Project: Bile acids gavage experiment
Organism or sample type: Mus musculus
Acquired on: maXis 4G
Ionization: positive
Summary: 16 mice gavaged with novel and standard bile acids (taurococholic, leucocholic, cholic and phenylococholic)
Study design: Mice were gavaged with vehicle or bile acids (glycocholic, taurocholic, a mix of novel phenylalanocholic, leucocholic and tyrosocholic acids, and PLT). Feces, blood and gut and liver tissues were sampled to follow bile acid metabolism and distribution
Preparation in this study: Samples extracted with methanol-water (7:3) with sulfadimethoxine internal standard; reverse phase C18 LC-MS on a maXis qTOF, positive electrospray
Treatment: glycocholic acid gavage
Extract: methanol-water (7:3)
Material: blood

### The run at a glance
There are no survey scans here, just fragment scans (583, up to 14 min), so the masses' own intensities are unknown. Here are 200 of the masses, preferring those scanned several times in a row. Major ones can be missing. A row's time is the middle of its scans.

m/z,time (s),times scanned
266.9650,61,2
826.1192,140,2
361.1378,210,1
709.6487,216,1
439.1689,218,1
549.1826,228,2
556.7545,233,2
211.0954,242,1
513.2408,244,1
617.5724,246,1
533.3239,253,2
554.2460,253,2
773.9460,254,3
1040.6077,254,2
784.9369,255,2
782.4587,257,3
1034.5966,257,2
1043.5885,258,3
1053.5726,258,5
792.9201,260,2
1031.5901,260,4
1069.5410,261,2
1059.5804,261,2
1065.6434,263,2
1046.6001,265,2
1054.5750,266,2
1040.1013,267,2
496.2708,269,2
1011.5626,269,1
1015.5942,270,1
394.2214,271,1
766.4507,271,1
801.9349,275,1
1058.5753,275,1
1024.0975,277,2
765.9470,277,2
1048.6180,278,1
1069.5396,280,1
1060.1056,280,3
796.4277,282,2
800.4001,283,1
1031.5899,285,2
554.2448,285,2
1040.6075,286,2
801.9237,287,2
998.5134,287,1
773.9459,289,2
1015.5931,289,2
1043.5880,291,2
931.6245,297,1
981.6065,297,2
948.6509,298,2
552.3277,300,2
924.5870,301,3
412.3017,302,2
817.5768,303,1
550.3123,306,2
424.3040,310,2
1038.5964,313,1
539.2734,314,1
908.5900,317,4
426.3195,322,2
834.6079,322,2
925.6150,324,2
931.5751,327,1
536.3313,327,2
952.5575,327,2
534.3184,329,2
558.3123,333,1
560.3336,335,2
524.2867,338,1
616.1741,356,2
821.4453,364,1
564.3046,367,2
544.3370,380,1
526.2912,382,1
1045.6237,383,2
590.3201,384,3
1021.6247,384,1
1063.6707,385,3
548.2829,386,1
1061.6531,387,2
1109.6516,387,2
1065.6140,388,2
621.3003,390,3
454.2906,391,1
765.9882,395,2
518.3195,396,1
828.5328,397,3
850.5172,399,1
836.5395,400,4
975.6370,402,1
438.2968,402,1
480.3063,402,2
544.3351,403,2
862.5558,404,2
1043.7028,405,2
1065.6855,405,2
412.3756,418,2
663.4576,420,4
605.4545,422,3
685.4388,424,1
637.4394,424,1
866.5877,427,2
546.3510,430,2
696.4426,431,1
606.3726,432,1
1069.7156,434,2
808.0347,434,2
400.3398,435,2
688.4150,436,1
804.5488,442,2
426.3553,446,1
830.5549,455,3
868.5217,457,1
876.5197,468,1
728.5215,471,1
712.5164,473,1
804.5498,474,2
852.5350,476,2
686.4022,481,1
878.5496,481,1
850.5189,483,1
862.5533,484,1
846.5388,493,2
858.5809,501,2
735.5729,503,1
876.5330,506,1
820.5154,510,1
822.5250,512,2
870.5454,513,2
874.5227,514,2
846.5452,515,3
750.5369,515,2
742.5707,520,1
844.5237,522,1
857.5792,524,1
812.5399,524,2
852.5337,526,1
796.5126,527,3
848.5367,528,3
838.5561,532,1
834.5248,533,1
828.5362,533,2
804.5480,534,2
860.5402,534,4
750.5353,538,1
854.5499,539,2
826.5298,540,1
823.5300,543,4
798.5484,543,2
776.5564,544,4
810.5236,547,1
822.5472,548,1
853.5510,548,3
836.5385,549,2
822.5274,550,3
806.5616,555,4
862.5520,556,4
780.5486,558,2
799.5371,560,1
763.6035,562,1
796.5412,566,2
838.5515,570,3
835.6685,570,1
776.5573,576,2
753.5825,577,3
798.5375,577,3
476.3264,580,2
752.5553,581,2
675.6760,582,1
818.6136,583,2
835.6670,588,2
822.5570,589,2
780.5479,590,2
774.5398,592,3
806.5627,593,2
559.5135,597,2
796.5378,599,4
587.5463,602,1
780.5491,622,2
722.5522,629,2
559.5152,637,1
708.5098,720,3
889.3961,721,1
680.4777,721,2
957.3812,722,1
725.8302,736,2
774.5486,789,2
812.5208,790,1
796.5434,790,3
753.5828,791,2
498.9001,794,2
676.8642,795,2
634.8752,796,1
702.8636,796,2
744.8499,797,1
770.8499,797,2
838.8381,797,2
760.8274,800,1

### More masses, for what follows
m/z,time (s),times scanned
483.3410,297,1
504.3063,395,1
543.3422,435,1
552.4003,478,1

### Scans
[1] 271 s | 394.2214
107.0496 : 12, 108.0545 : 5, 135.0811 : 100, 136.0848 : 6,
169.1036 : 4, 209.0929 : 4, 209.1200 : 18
[M+NH4]+ of C21H28O6, probably Bisphenol A bis(2,3-dihydroxypropyl) ether, CC(C)(c1ccc(OCC(O)CO)cc1)c1ccc(OCC(O)CO)cc1. Estimated probability 0.87. Likely class: Benzene and substituted derivatives.
Peak assignments:
- 107.0496: C7H7O+
- 135.0811: C9H11O+
Structure candidates for C21H28O6 [M+NH4]+, most likely first:
- 0.87 Bisphenol A bis(2,3-dihydroxypropyl) ether, CC(C)(c1ccc(OCC(O)CO)cc1)c1ccc(OCC(O)CO)cc1
- 0.13 something else

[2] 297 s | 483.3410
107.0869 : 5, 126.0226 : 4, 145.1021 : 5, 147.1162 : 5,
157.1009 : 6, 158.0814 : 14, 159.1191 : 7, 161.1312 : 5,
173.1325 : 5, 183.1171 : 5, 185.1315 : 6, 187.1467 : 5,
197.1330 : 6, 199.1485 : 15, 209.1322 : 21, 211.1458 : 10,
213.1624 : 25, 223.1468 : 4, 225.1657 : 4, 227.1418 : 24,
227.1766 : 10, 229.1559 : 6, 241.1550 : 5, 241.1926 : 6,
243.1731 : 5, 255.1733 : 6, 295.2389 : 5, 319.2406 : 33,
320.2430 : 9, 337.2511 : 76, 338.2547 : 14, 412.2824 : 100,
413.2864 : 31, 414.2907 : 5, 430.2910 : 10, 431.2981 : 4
Neutral formula C26H43NO6 ([M+NH4]+); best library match glycocholic acid, SMILES CC(CCC(=O)NCC(=O)O)C1CCC2C3C(O)CC4CC(O)CCC4(C)C3CC(O)C12C. Isomers are not excluded. Compound class: Lipids and lipid-like molecules / Steroids and steroid derivatives.
Peak assignments:
- 145.1021: C11H13+
- 147.1162: C11H15+
- 157.1009: C12H13+
- 158.0814: C7H12NO3+
- 161.1312: C12H17+
- 185.1315: C14H17+
- 199.1485: C15H19+
- 209.1322: C16H17+
- 213.1624: C16H21+
- 223.1468: C17H19+
- 227.1418: C16H19O+
- 227.1766: C12H23N2O2+
- 229.1559: C11H21N2O3+
- 241.1550: C12H21N2O3+
- 241.1926: C13H25N2O2+
- 243.1731: C17H23O+
- 255.1733: C18H23O+
- 295.2389: C17H31N2O2+
- 319.2406: C24H31+
- 337.2511: C24H33O+
- 412.2824: C26H38NO3+
- 430.2910: C26H40NO4+

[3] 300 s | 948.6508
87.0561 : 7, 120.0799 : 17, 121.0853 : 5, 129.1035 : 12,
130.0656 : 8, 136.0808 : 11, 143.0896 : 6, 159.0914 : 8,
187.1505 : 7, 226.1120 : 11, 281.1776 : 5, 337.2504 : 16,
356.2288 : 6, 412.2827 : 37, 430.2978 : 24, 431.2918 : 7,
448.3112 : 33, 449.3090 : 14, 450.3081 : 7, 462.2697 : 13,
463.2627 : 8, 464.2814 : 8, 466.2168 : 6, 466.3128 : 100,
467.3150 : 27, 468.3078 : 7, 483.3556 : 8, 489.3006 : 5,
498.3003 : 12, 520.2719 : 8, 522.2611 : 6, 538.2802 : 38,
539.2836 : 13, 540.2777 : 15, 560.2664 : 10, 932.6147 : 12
Elutes with scan 2, and the two masses fit one molecule, C26H43NO6, as [M+NH4]+ there and [2M+NH4]+ here. Likely glycocholic acid, CC(CCC(=O)NCC(=O)O)C1CCC2C3C(O)CC4CC(O)CCC4(C)C3CC(O)C12C or a close isomer (C26H43NO6, [2M+NH4]+). Another ion of the same compound would help confirm this. Estimated probability 0.70.
Peak assignments:
- 87.0561: C3H7N2O+
- 120.0799: C8H10N+
- 130.0656: C9H8N+
- 159.0914: C10H11N2+
- 356.2288: C15H34NO8+
- 449.3090: C23H45O8+
- 462.2697: C22H40NO9+
- 522.2611: C22H40N3O11+
- 560.2664: C26H42NO12+
- 932.6147: C51H86N3O12+

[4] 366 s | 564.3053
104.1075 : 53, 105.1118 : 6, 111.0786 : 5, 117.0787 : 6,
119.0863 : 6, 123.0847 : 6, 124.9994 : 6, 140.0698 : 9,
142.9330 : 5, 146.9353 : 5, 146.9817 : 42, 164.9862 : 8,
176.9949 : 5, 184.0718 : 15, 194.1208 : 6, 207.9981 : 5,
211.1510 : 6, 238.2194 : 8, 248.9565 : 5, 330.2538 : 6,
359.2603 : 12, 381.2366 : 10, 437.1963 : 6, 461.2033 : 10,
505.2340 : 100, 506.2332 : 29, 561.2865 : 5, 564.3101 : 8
A weak lead: LPC 20:5, C28H48NO7P, [M+Na]+. Estimated probability 0.70.
Peak assignments:
- 104.1075: C5H14NO+
- 111.0786: C5H12NaO+
- 119.0863: C9H11+
- 140.0698: C7H10NO2+
- 146.9817: C2H5NaO4P+
- 207.9981: C3H8NNaO6P+
- 461.2033: C23H35NaO6P+
- 505.2340: C25H39NaO7P+
- 564.3101: C28H48NNaO7P+ precursor

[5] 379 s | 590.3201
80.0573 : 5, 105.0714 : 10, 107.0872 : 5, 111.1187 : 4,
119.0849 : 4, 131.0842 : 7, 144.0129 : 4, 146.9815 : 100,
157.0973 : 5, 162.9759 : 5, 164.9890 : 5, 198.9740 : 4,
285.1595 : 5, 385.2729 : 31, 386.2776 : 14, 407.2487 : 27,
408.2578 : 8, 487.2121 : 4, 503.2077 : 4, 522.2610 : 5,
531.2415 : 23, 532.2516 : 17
A weak lead: LPC 22:6, C30H50NO7P, [M+Na]+. Estimated probability 0.64.
Peak assignments:
- 119.0849: C9H11+
- 146.9815: C2H5NaO4P+
- 162.9759: C2H5NaO5P+

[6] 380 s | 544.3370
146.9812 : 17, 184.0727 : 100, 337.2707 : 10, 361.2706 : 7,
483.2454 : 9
Likely the lipid LPC 20:4 (C28H50NO7P, [M+H]+). Estimated probability 0.70.
Peak assignments:
- 337.2707: C21H37O3+
- 361.2706: C23H37O3+

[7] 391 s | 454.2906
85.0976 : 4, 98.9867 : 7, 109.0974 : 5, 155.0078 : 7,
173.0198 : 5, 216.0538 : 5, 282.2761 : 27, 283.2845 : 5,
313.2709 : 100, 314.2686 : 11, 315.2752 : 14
[M+H]+ of LPE 16:0, C21H44NO7P (rule-based lipid annotation).
Peak assignments:
- 173.0198: C3H10O6P+
- 313.2709: C19H37O3+
- 314.2686: C18H36NO3+

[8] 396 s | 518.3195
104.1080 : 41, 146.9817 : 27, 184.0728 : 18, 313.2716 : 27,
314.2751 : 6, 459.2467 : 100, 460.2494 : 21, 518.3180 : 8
C24H50NO7P, [M+Na]+: LPC 16:0 or an isomer (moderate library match). Branching and the place of the chain on the backbone are not determined. Compound class: lysophosphatidylcholine.
Peak assignments:
- 104.1080: C5H14NO+
- 146.9817: C2H5NaO4P+
- 313.2716: C19H37O3+
- 459.2467: C21H41NaO7P+
- 518.3180: C24H50NNaO7P+ precursor

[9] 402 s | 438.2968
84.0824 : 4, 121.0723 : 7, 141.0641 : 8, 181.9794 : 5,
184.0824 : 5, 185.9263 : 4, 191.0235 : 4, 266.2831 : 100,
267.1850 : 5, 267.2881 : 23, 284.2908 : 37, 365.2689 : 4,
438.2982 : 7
A weak lead: LPE O-16:1, C21H44NO6P, [M+H]+. A better scan would help confirm this. Estimated probability 0.54.
Peak assignments:
- 266.2831: C18H36N+
- 438.2982: C21H45NO6P+ precursor

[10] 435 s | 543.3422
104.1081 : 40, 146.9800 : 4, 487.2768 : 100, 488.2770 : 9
A weak lead: LPS 18:0, C24H48NO9P, [M+NH4]+. Another ion of the same compound would help confirm this. Estimated probability 0.63.
Peak assignments:
- 104.1081: C5H14NO+
- 487.2768: C20H44N2O9P+

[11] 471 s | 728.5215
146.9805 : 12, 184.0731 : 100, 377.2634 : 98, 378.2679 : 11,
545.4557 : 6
Likely the lipid PC 32:3 (C40H74NO8P, [M+H]+).

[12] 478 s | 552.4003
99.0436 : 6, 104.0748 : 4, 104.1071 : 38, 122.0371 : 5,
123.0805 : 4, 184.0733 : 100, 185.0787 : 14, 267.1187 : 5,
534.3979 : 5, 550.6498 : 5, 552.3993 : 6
Fragments are those of a lysophosphatidylcholine. Mass fits LPC 20:0, C28H58NO7P, as [M+H]+.
Peak assignments:
- 99.0436: C5H7O2+
- 104.1071: C5H14NO+
- 123.0805: C8H11O+
- 552.3993: C28H59NO7P+ precursor

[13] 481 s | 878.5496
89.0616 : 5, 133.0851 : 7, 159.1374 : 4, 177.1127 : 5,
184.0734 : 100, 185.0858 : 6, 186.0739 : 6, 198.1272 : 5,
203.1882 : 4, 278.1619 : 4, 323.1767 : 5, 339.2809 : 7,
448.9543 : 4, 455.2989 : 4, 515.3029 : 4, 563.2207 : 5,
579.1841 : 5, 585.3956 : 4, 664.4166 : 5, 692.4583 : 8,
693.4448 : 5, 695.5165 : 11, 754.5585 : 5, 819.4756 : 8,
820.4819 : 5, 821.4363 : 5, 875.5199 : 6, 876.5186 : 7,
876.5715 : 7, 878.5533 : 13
Likely the lipid PC 40:8;O3 (C48H80NO11P, [M+H]+). Estimated probability 0.72.
Peak assignments:
- 159.1374: C9H19O2+
- 198.1272: C14H16N+
- 455.2989: C25H43O7+
- 515.3029: C30H43O7+
- 664.4166: C33H63NO10P+
- 692.4583: C39H67NO7P+
- 693.4448: C39H66O8P+
- 819.4756: C45H72O11P+
- 878.5533: C48H81NO11P+ precursor

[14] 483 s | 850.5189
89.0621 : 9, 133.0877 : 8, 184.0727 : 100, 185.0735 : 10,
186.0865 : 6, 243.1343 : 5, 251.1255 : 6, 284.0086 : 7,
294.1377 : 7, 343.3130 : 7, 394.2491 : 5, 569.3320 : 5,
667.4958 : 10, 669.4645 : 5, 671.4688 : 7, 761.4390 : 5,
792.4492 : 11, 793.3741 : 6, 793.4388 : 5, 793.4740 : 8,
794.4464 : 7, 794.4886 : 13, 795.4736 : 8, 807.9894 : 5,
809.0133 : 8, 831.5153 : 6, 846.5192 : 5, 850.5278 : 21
A weak lead: PC 38:8;O3, C46H76NO11P, [M+H]+. Estimated probability 0.61.
Peak assignments:
- 243.1343: C9H24O5P+
- 251.1255: C14H19O4+
- 761.4390: C42H66O10P+
- 792.4492: C42H67NO11P+
- 795.4736: C43H72O11P+
- 850.5278: C46H77NO11P+ precursor

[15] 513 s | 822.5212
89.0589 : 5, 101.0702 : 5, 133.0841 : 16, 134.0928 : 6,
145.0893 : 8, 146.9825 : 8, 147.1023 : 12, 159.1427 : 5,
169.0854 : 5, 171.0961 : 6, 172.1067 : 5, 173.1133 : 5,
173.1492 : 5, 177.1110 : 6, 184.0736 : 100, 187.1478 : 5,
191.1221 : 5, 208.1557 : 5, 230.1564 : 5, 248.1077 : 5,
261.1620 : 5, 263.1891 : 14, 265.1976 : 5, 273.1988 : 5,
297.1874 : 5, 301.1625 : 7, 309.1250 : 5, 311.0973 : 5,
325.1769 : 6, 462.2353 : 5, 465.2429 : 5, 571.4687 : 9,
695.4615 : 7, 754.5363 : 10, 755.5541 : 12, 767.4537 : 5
A weak lead: PS 39:6, C45H76NO10P, [M+H]+. A better scan would help confirm this. Estimated probability 0.66.
Peak assignments:
- 147.1023: C7H15O3+
- 169.0854: C9H13O3+
- 187.1478: C14H19+
- 208.1557: C9H22NO4+
- 248.1077: C17H14NO+
- 301.1625: C15H25O6+
- 465.2429: C25H38O6P+
- 571.4687: C37H63O4+
- 695.4615: C39H68O8P+

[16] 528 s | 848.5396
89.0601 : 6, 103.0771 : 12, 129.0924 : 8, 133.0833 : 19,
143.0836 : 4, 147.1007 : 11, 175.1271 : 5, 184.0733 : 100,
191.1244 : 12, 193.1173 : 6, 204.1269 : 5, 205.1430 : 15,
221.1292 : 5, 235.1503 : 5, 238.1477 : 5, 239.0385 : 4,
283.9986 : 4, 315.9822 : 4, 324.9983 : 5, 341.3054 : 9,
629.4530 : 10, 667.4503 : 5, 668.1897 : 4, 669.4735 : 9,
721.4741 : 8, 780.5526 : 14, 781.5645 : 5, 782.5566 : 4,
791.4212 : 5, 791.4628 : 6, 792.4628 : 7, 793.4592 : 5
A weak lead: PS 41:7, C47H78NO10P, [M+H]+. Estimated probability 0.66.
Peak assignments:
- 147.1007: C7H15O3+
- 205.1430: C10H21O4+
- 221.1292: C10H22O3P+
- 315.9822: C10H7NO9P+
- 341.3054: C21H41O3+
- 629.4530: C35H66O7P+

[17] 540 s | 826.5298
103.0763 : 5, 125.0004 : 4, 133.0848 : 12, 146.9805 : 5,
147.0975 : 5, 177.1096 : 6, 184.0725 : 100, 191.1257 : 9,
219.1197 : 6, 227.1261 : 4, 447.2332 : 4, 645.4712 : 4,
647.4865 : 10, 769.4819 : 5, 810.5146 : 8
A weak lead: PC 40:10, C48H76NO8P, [M+H]+. A better scan would help confirm this. Estimated probability 0.63.
Peak assignments:
- 103.0763: C5H11O2+
- 125.0004: C2H6O4P+
- 227.1261: C12H19O4+
- 447.2332: C32H31O2+
- 769.4819: C45H70O8P+

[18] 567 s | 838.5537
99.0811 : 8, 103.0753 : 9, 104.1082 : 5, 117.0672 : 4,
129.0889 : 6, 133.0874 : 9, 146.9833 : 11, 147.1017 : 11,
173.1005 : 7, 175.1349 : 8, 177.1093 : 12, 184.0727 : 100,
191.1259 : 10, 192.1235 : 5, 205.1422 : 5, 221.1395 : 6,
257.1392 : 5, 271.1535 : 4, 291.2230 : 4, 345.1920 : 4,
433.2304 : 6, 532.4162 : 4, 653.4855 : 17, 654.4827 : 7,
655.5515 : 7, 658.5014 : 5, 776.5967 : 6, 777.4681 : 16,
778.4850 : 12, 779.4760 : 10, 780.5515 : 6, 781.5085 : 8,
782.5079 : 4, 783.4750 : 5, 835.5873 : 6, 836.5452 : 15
Likely the lipid PC 38:6;O2 (C46H80NO10P, [M+H]+). Estimated probability 0.76.
Peak assignments:
- 99.0811: C6H11O+
- 103.0753: C5H11O2+
- 104.1082: C5H14NO+
- 146.9833: C4H4O4P+
- 147.1017: C7H15O3+
- 192.1235: C8H18NO4+
- 205.1422: C10H21O4+
- 257.1392: C13H21O5+
- 271.1535: C14H23O5+
- 345.1920: C17H29O7+
- 780.5515: C44H79NO8P+

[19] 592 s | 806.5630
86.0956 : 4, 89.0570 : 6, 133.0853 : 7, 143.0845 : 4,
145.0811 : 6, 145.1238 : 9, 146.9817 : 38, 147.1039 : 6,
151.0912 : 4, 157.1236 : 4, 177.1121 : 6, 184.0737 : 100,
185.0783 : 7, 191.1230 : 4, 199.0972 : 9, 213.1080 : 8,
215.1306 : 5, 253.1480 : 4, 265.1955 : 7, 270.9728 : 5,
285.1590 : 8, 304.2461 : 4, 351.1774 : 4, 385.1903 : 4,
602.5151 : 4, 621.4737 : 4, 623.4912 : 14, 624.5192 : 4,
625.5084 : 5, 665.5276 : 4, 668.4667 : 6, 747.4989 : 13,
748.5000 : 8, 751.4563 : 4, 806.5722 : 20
Likely the lipid PC 38:6 (C46H80NO8P, [M+H]+). Estimated probability 0.84.
Peak assignments:
- 86.0956: C5H12N+
- 143.0845: C11H11+
- 199.0972: C10H15O4+
- 265.1955: C20H25+
- 285.1590: C15H26O3P+
- 304.2461: C16H34NO4+
- 385.1903: C23H30O3P+
- 602.5151: C38H68NO4+
- 665.5276: C40H74O5P+
- 668.4667: C37H67NO7P+
- 747.4989: C43H72O8P+
- 806.5722: C46H81NO8P+ precursor

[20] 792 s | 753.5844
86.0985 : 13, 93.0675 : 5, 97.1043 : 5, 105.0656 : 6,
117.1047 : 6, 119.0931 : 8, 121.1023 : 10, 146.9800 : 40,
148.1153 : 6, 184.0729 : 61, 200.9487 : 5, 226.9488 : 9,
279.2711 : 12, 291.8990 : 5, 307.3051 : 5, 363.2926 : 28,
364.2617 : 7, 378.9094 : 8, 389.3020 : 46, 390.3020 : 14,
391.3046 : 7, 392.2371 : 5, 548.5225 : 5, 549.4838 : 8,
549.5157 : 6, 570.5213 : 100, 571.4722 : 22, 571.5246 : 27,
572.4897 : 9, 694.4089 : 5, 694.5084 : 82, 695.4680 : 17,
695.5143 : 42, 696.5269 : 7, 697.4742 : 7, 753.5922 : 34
Likely the lipid SM 36:1;O2 (C41H83N2O6P, [M+Na]+). Estimated probability 0.76.
Peak assignments:
- 105.0656: C3H9N2O2+
- 121.1023: C9H13+
- 694.5084: C38H74NNaO6P+
- 695.5143: C37H73N2NaO6P+
- 696.5269: C38H76NNaO6P+
- 753.5922: C41H83N2NaO6P+ precursor

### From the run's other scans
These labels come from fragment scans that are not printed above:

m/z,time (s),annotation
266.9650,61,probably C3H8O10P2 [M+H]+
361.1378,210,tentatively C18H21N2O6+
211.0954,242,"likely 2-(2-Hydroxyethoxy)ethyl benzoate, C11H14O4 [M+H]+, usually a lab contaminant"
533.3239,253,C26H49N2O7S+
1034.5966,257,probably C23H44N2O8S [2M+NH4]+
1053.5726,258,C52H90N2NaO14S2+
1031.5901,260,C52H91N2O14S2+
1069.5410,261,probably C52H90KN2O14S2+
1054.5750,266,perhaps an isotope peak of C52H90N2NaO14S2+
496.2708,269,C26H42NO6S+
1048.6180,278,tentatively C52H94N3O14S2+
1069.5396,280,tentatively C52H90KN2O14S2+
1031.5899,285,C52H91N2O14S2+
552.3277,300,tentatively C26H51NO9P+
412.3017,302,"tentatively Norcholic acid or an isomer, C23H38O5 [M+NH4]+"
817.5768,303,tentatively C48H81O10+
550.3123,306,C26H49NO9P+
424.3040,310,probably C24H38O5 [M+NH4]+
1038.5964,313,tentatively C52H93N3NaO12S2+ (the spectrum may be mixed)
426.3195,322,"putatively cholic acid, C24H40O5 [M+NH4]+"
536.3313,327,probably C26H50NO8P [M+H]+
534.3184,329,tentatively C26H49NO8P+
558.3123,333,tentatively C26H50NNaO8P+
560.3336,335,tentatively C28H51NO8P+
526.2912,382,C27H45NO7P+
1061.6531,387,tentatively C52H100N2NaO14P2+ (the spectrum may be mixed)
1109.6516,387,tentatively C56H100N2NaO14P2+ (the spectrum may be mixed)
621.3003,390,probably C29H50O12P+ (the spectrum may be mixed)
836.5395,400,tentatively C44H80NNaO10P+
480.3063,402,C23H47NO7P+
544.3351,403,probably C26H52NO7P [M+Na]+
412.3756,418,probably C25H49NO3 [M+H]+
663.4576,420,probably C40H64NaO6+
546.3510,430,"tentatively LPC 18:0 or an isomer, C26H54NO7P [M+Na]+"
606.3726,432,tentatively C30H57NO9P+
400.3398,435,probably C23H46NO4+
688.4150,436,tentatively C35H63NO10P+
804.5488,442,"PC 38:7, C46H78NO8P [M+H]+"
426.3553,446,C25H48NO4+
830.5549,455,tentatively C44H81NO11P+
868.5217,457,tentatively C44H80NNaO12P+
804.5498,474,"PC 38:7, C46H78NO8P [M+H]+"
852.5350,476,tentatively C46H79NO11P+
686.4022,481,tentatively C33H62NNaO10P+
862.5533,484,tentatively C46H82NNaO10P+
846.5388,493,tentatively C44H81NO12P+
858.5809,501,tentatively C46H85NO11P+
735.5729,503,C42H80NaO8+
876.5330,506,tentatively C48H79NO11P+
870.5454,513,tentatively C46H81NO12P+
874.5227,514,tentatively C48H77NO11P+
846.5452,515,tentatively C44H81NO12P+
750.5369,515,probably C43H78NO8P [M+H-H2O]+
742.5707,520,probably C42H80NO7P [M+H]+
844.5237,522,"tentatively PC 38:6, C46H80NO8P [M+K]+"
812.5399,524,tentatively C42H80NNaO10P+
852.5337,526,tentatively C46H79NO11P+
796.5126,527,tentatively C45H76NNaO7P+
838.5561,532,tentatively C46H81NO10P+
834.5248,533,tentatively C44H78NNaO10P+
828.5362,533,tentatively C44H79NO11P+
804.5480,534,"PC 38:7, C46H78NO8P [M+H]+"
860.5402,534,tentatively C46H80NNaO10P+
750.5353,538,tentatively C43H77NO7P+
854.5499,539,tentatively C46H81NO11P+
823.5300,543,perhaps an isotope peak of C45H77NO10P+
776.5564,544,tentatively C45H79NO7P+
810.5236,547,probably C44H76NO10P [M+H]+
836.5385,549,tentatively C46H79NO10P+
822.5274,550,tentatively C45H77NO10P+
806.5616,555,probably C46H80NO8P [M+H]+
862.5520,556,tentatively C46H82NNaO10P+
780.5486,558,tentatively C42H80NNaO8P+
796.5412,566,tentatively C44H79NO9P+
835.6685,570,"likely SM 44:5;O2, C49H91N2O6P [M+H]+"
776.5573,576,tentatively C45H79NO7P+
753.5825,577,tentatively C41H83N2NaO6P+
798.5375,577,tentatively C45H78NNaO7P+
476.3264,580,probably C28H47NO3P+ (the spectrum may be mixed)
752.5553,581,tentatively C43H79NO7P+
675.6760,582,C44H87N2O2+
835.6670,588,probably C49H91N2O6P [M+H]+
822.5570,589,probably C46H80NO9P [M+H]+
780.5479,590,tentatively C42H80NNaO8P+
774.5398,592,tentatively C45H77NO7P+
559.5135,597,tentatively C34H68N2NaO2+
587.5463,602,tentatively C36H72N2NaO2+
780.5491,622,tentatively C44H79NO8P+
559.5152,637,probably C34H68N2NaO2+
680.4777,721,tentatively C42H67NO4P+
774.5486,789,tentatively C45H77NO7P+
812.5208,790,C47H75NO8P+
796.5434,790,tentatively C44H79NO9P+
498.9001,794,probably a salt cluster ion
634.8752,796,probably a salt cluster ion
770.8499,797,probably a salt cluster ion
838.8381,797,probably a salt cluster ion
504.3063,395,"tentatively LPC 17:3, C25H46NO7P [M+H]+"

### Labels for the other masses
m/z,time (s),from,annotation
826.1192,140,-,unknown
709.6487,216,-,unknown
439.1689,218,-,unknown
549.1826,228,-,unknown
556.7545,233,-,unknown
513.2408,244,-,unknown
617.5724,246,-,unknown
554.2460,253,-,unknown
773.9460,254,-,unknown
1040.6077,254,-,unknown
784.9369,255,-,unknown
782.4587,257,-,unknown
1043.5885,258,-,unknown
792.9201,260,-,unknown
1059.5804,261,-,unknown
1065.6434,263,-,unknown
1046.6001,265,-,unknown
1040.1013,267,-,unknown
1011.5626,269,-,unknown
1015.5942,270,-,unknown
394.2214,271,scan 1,"likely Bisphenol A bis(2,3-dihydroxypropyl) ether, C21H28O6 [M+NH4]+, usually a lab contaminant"
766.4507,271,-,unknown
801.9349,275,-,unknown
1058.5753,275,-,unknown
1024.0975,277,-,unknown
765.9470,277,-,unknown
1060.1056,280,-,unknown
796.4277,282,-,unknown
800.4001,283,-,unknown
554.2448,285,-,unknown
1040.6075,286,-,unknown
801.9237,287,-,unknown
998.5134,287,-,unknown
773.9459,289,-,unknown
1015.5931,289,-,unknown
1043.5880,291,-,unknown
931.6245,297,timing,probably [2M+H]+ of the molecule that gives 483.3410 (putatively glycocholic acid)
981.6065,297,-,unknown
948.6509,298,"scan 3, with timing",probably [2M+NH4]+ of the molecule that gives 483.3410 (putatively glycocholic acid)
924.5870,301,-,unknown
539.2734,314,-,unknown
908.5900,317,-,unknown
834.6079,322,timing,probably [2M+NH4]+ of the molecule that gives 426.3195 (putatively cholic acid)
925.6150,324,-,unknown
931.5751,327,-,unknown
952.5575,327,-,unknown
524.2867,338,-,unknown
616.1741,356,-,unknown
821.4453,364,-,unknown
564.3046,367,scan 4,"tentatively LPC 20:5, C28H48NO7P [M+Na]+"
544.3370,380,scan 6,"likely LPC 20:4, C28H50NO7P [M+H]+"
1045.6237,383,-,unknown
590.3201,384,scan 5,"tentatively LPC 22:6, C30H50NO7P [M+Na]+"
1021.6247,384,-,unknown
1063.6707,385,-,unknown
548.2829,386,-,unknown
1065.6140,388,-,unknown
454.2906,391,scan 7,"LPE 16:0, C21H44NO7P [M+H]+"
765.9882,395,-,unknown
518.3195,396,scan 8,"tentatively LPC 16:0 or an isomer, C24H50NO7P [M+Na]+"
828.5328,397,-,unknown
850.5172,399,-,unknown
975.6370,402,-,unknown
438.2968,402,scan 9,"tentatively LPE O-16:1, C21H44NO6P [M+H]+"
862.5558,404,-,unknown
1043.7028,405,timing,probably [2M+H]+ of the molecule that gives 544.3351 (C26H52NO7P)
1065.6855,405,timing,probably [2M+Na]+ of the molecule that gives 544.3351 (C26H52NO7P)
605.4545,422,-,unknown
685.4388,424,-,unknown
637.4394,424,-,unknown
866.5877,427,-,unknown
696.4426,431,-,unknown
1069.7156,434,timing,probably [2M+Na]+ of the molecule that gives 546.3510 (tentatively LPC 18:0 or an isomer)
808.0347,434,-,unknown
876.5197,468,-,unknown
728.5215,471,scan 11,"likely PC 32:3, C40H74NO8P [M+H]+"
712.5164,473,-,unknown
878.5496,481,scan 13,"likely PC 40:8;O3, C48H80NO11P [M+H]+"
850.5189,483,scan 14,"tentatively PC 38:8;O3, C46H76NO11P [M+H]+"
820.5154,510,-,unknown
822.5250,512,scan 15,"tentatively PS 39:6, C45H76NO10P [M+H]+"
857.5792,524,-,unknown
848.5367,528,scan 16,"tentatively PS 41:7, C47H78NO10P [M+H]+"
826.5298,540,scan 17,"tentatively PC 40:10, C48H76NO8P [M+H]+"
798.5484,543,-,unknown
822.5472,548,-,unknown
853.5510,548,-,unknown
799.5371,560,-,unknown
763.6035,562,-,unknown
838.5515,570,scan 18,"likely PC 38:6;O2, C46H80NO10P [M+H]+"
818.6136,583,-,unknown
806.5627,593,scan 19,"likely PC 38:6, C46H80NO8P [M+H]+"
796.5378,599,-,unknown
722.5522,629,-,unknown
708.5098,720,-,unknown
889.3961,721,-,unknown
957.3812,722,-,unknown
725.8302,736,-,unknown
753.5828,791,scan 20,"likely SM 36:1;O2, C41H83N2O6P [M+Na]+"
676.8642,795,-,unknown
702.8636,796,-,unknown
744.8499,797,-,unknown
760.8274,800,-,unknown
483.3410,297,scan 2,"putatively glycocholic acid, C26H43NO6 [M+NH4]+"
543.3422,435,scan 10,"tentatively LPS 18:0, C24H48NO9P [M+NH4]+"
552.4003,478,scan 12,"LPC 20:0, C28H58NO7P [M+H]+"

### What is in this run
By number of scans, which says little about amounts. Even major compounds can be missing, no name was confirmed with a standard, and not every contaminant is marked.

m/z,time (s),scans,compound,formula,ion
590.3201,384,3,tentatively LPC 22:6,C30H50NO7P,[M+Na]+
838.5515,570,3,likely PC 38:6;O2,C46H80NO10P,[M+H]+
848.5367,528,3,tentatively PS 41:7,C47H78NO10P,[M+H]+
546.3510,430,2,tentatively LPC 18:0 or an isomer,C26H54NO7P,[M+Na]+
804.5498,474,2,PC 38:7,C46H78NO8P,[M+H]+
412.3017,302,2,tentatively Norcholic acid or an isomer,C23H38O5,[M+NH4]+
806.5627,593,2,likely PC 38:6,C46H80NO8P,[M+H]+
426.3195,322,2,putatively cholic acid,C24H40O5,[M+NH4]+
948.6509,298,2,putatively glycocholic acid,C26H43NO6,probably [2M+NH4]+
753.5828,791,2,likely SM 36:1;O2,C41H83N2O6P,[M+Na]+
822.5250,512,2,tentatively PS 39:6,C45H76NO10P,[M+H]+
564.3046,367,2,tentatively LPC 20:5,C28H48NO7P,[M+Na]+
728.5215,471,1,likely PC 32:3,C40H74NO8P,[M+H]+
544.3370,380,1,likely LPC 20:4,C28H50NO7P,[M+H]+
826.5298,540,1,tentatively PC 40:10,C48H76NO8P,[M+H]+
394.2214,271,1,"likely Bisphenol A bis(2,3-dihydroxypropyl) ether, usually a lab contaminant",C21H28O6,[M+NH4]+
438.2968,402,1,tentatively LPE O-16:1,C21H44NO6P,[M+H]+
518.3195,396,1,tentatively LPC 16:0 or an isomer,C24H50NO7P,[M+Na]+
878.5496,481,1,likely PC 40:8;O3,C48H80NO11P,[M+H]+
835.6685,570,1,likely SM 44:5;O2,C49H91N2O6P,[M+H]+
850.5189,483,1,tentatively PC 38:8;O3,C46H76NO11P,[M+H]+
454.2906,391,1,LPE 16:0,C21H44NO7P,[M+H]+
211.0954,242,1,"likely 2-(2-Hydroxyethoxy)ethyl benzoate, usually a lab contaminant",C11H14O4,[M+H]+
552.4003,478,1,LPC 20:0,C28H58NO7P,[M+H]+
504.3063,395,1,tentatively LPC 17:3,C25H46NO7P,[M+H]+
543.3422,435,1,tentatively LPS 18:0,C24H48NO9P,[M+NH4]+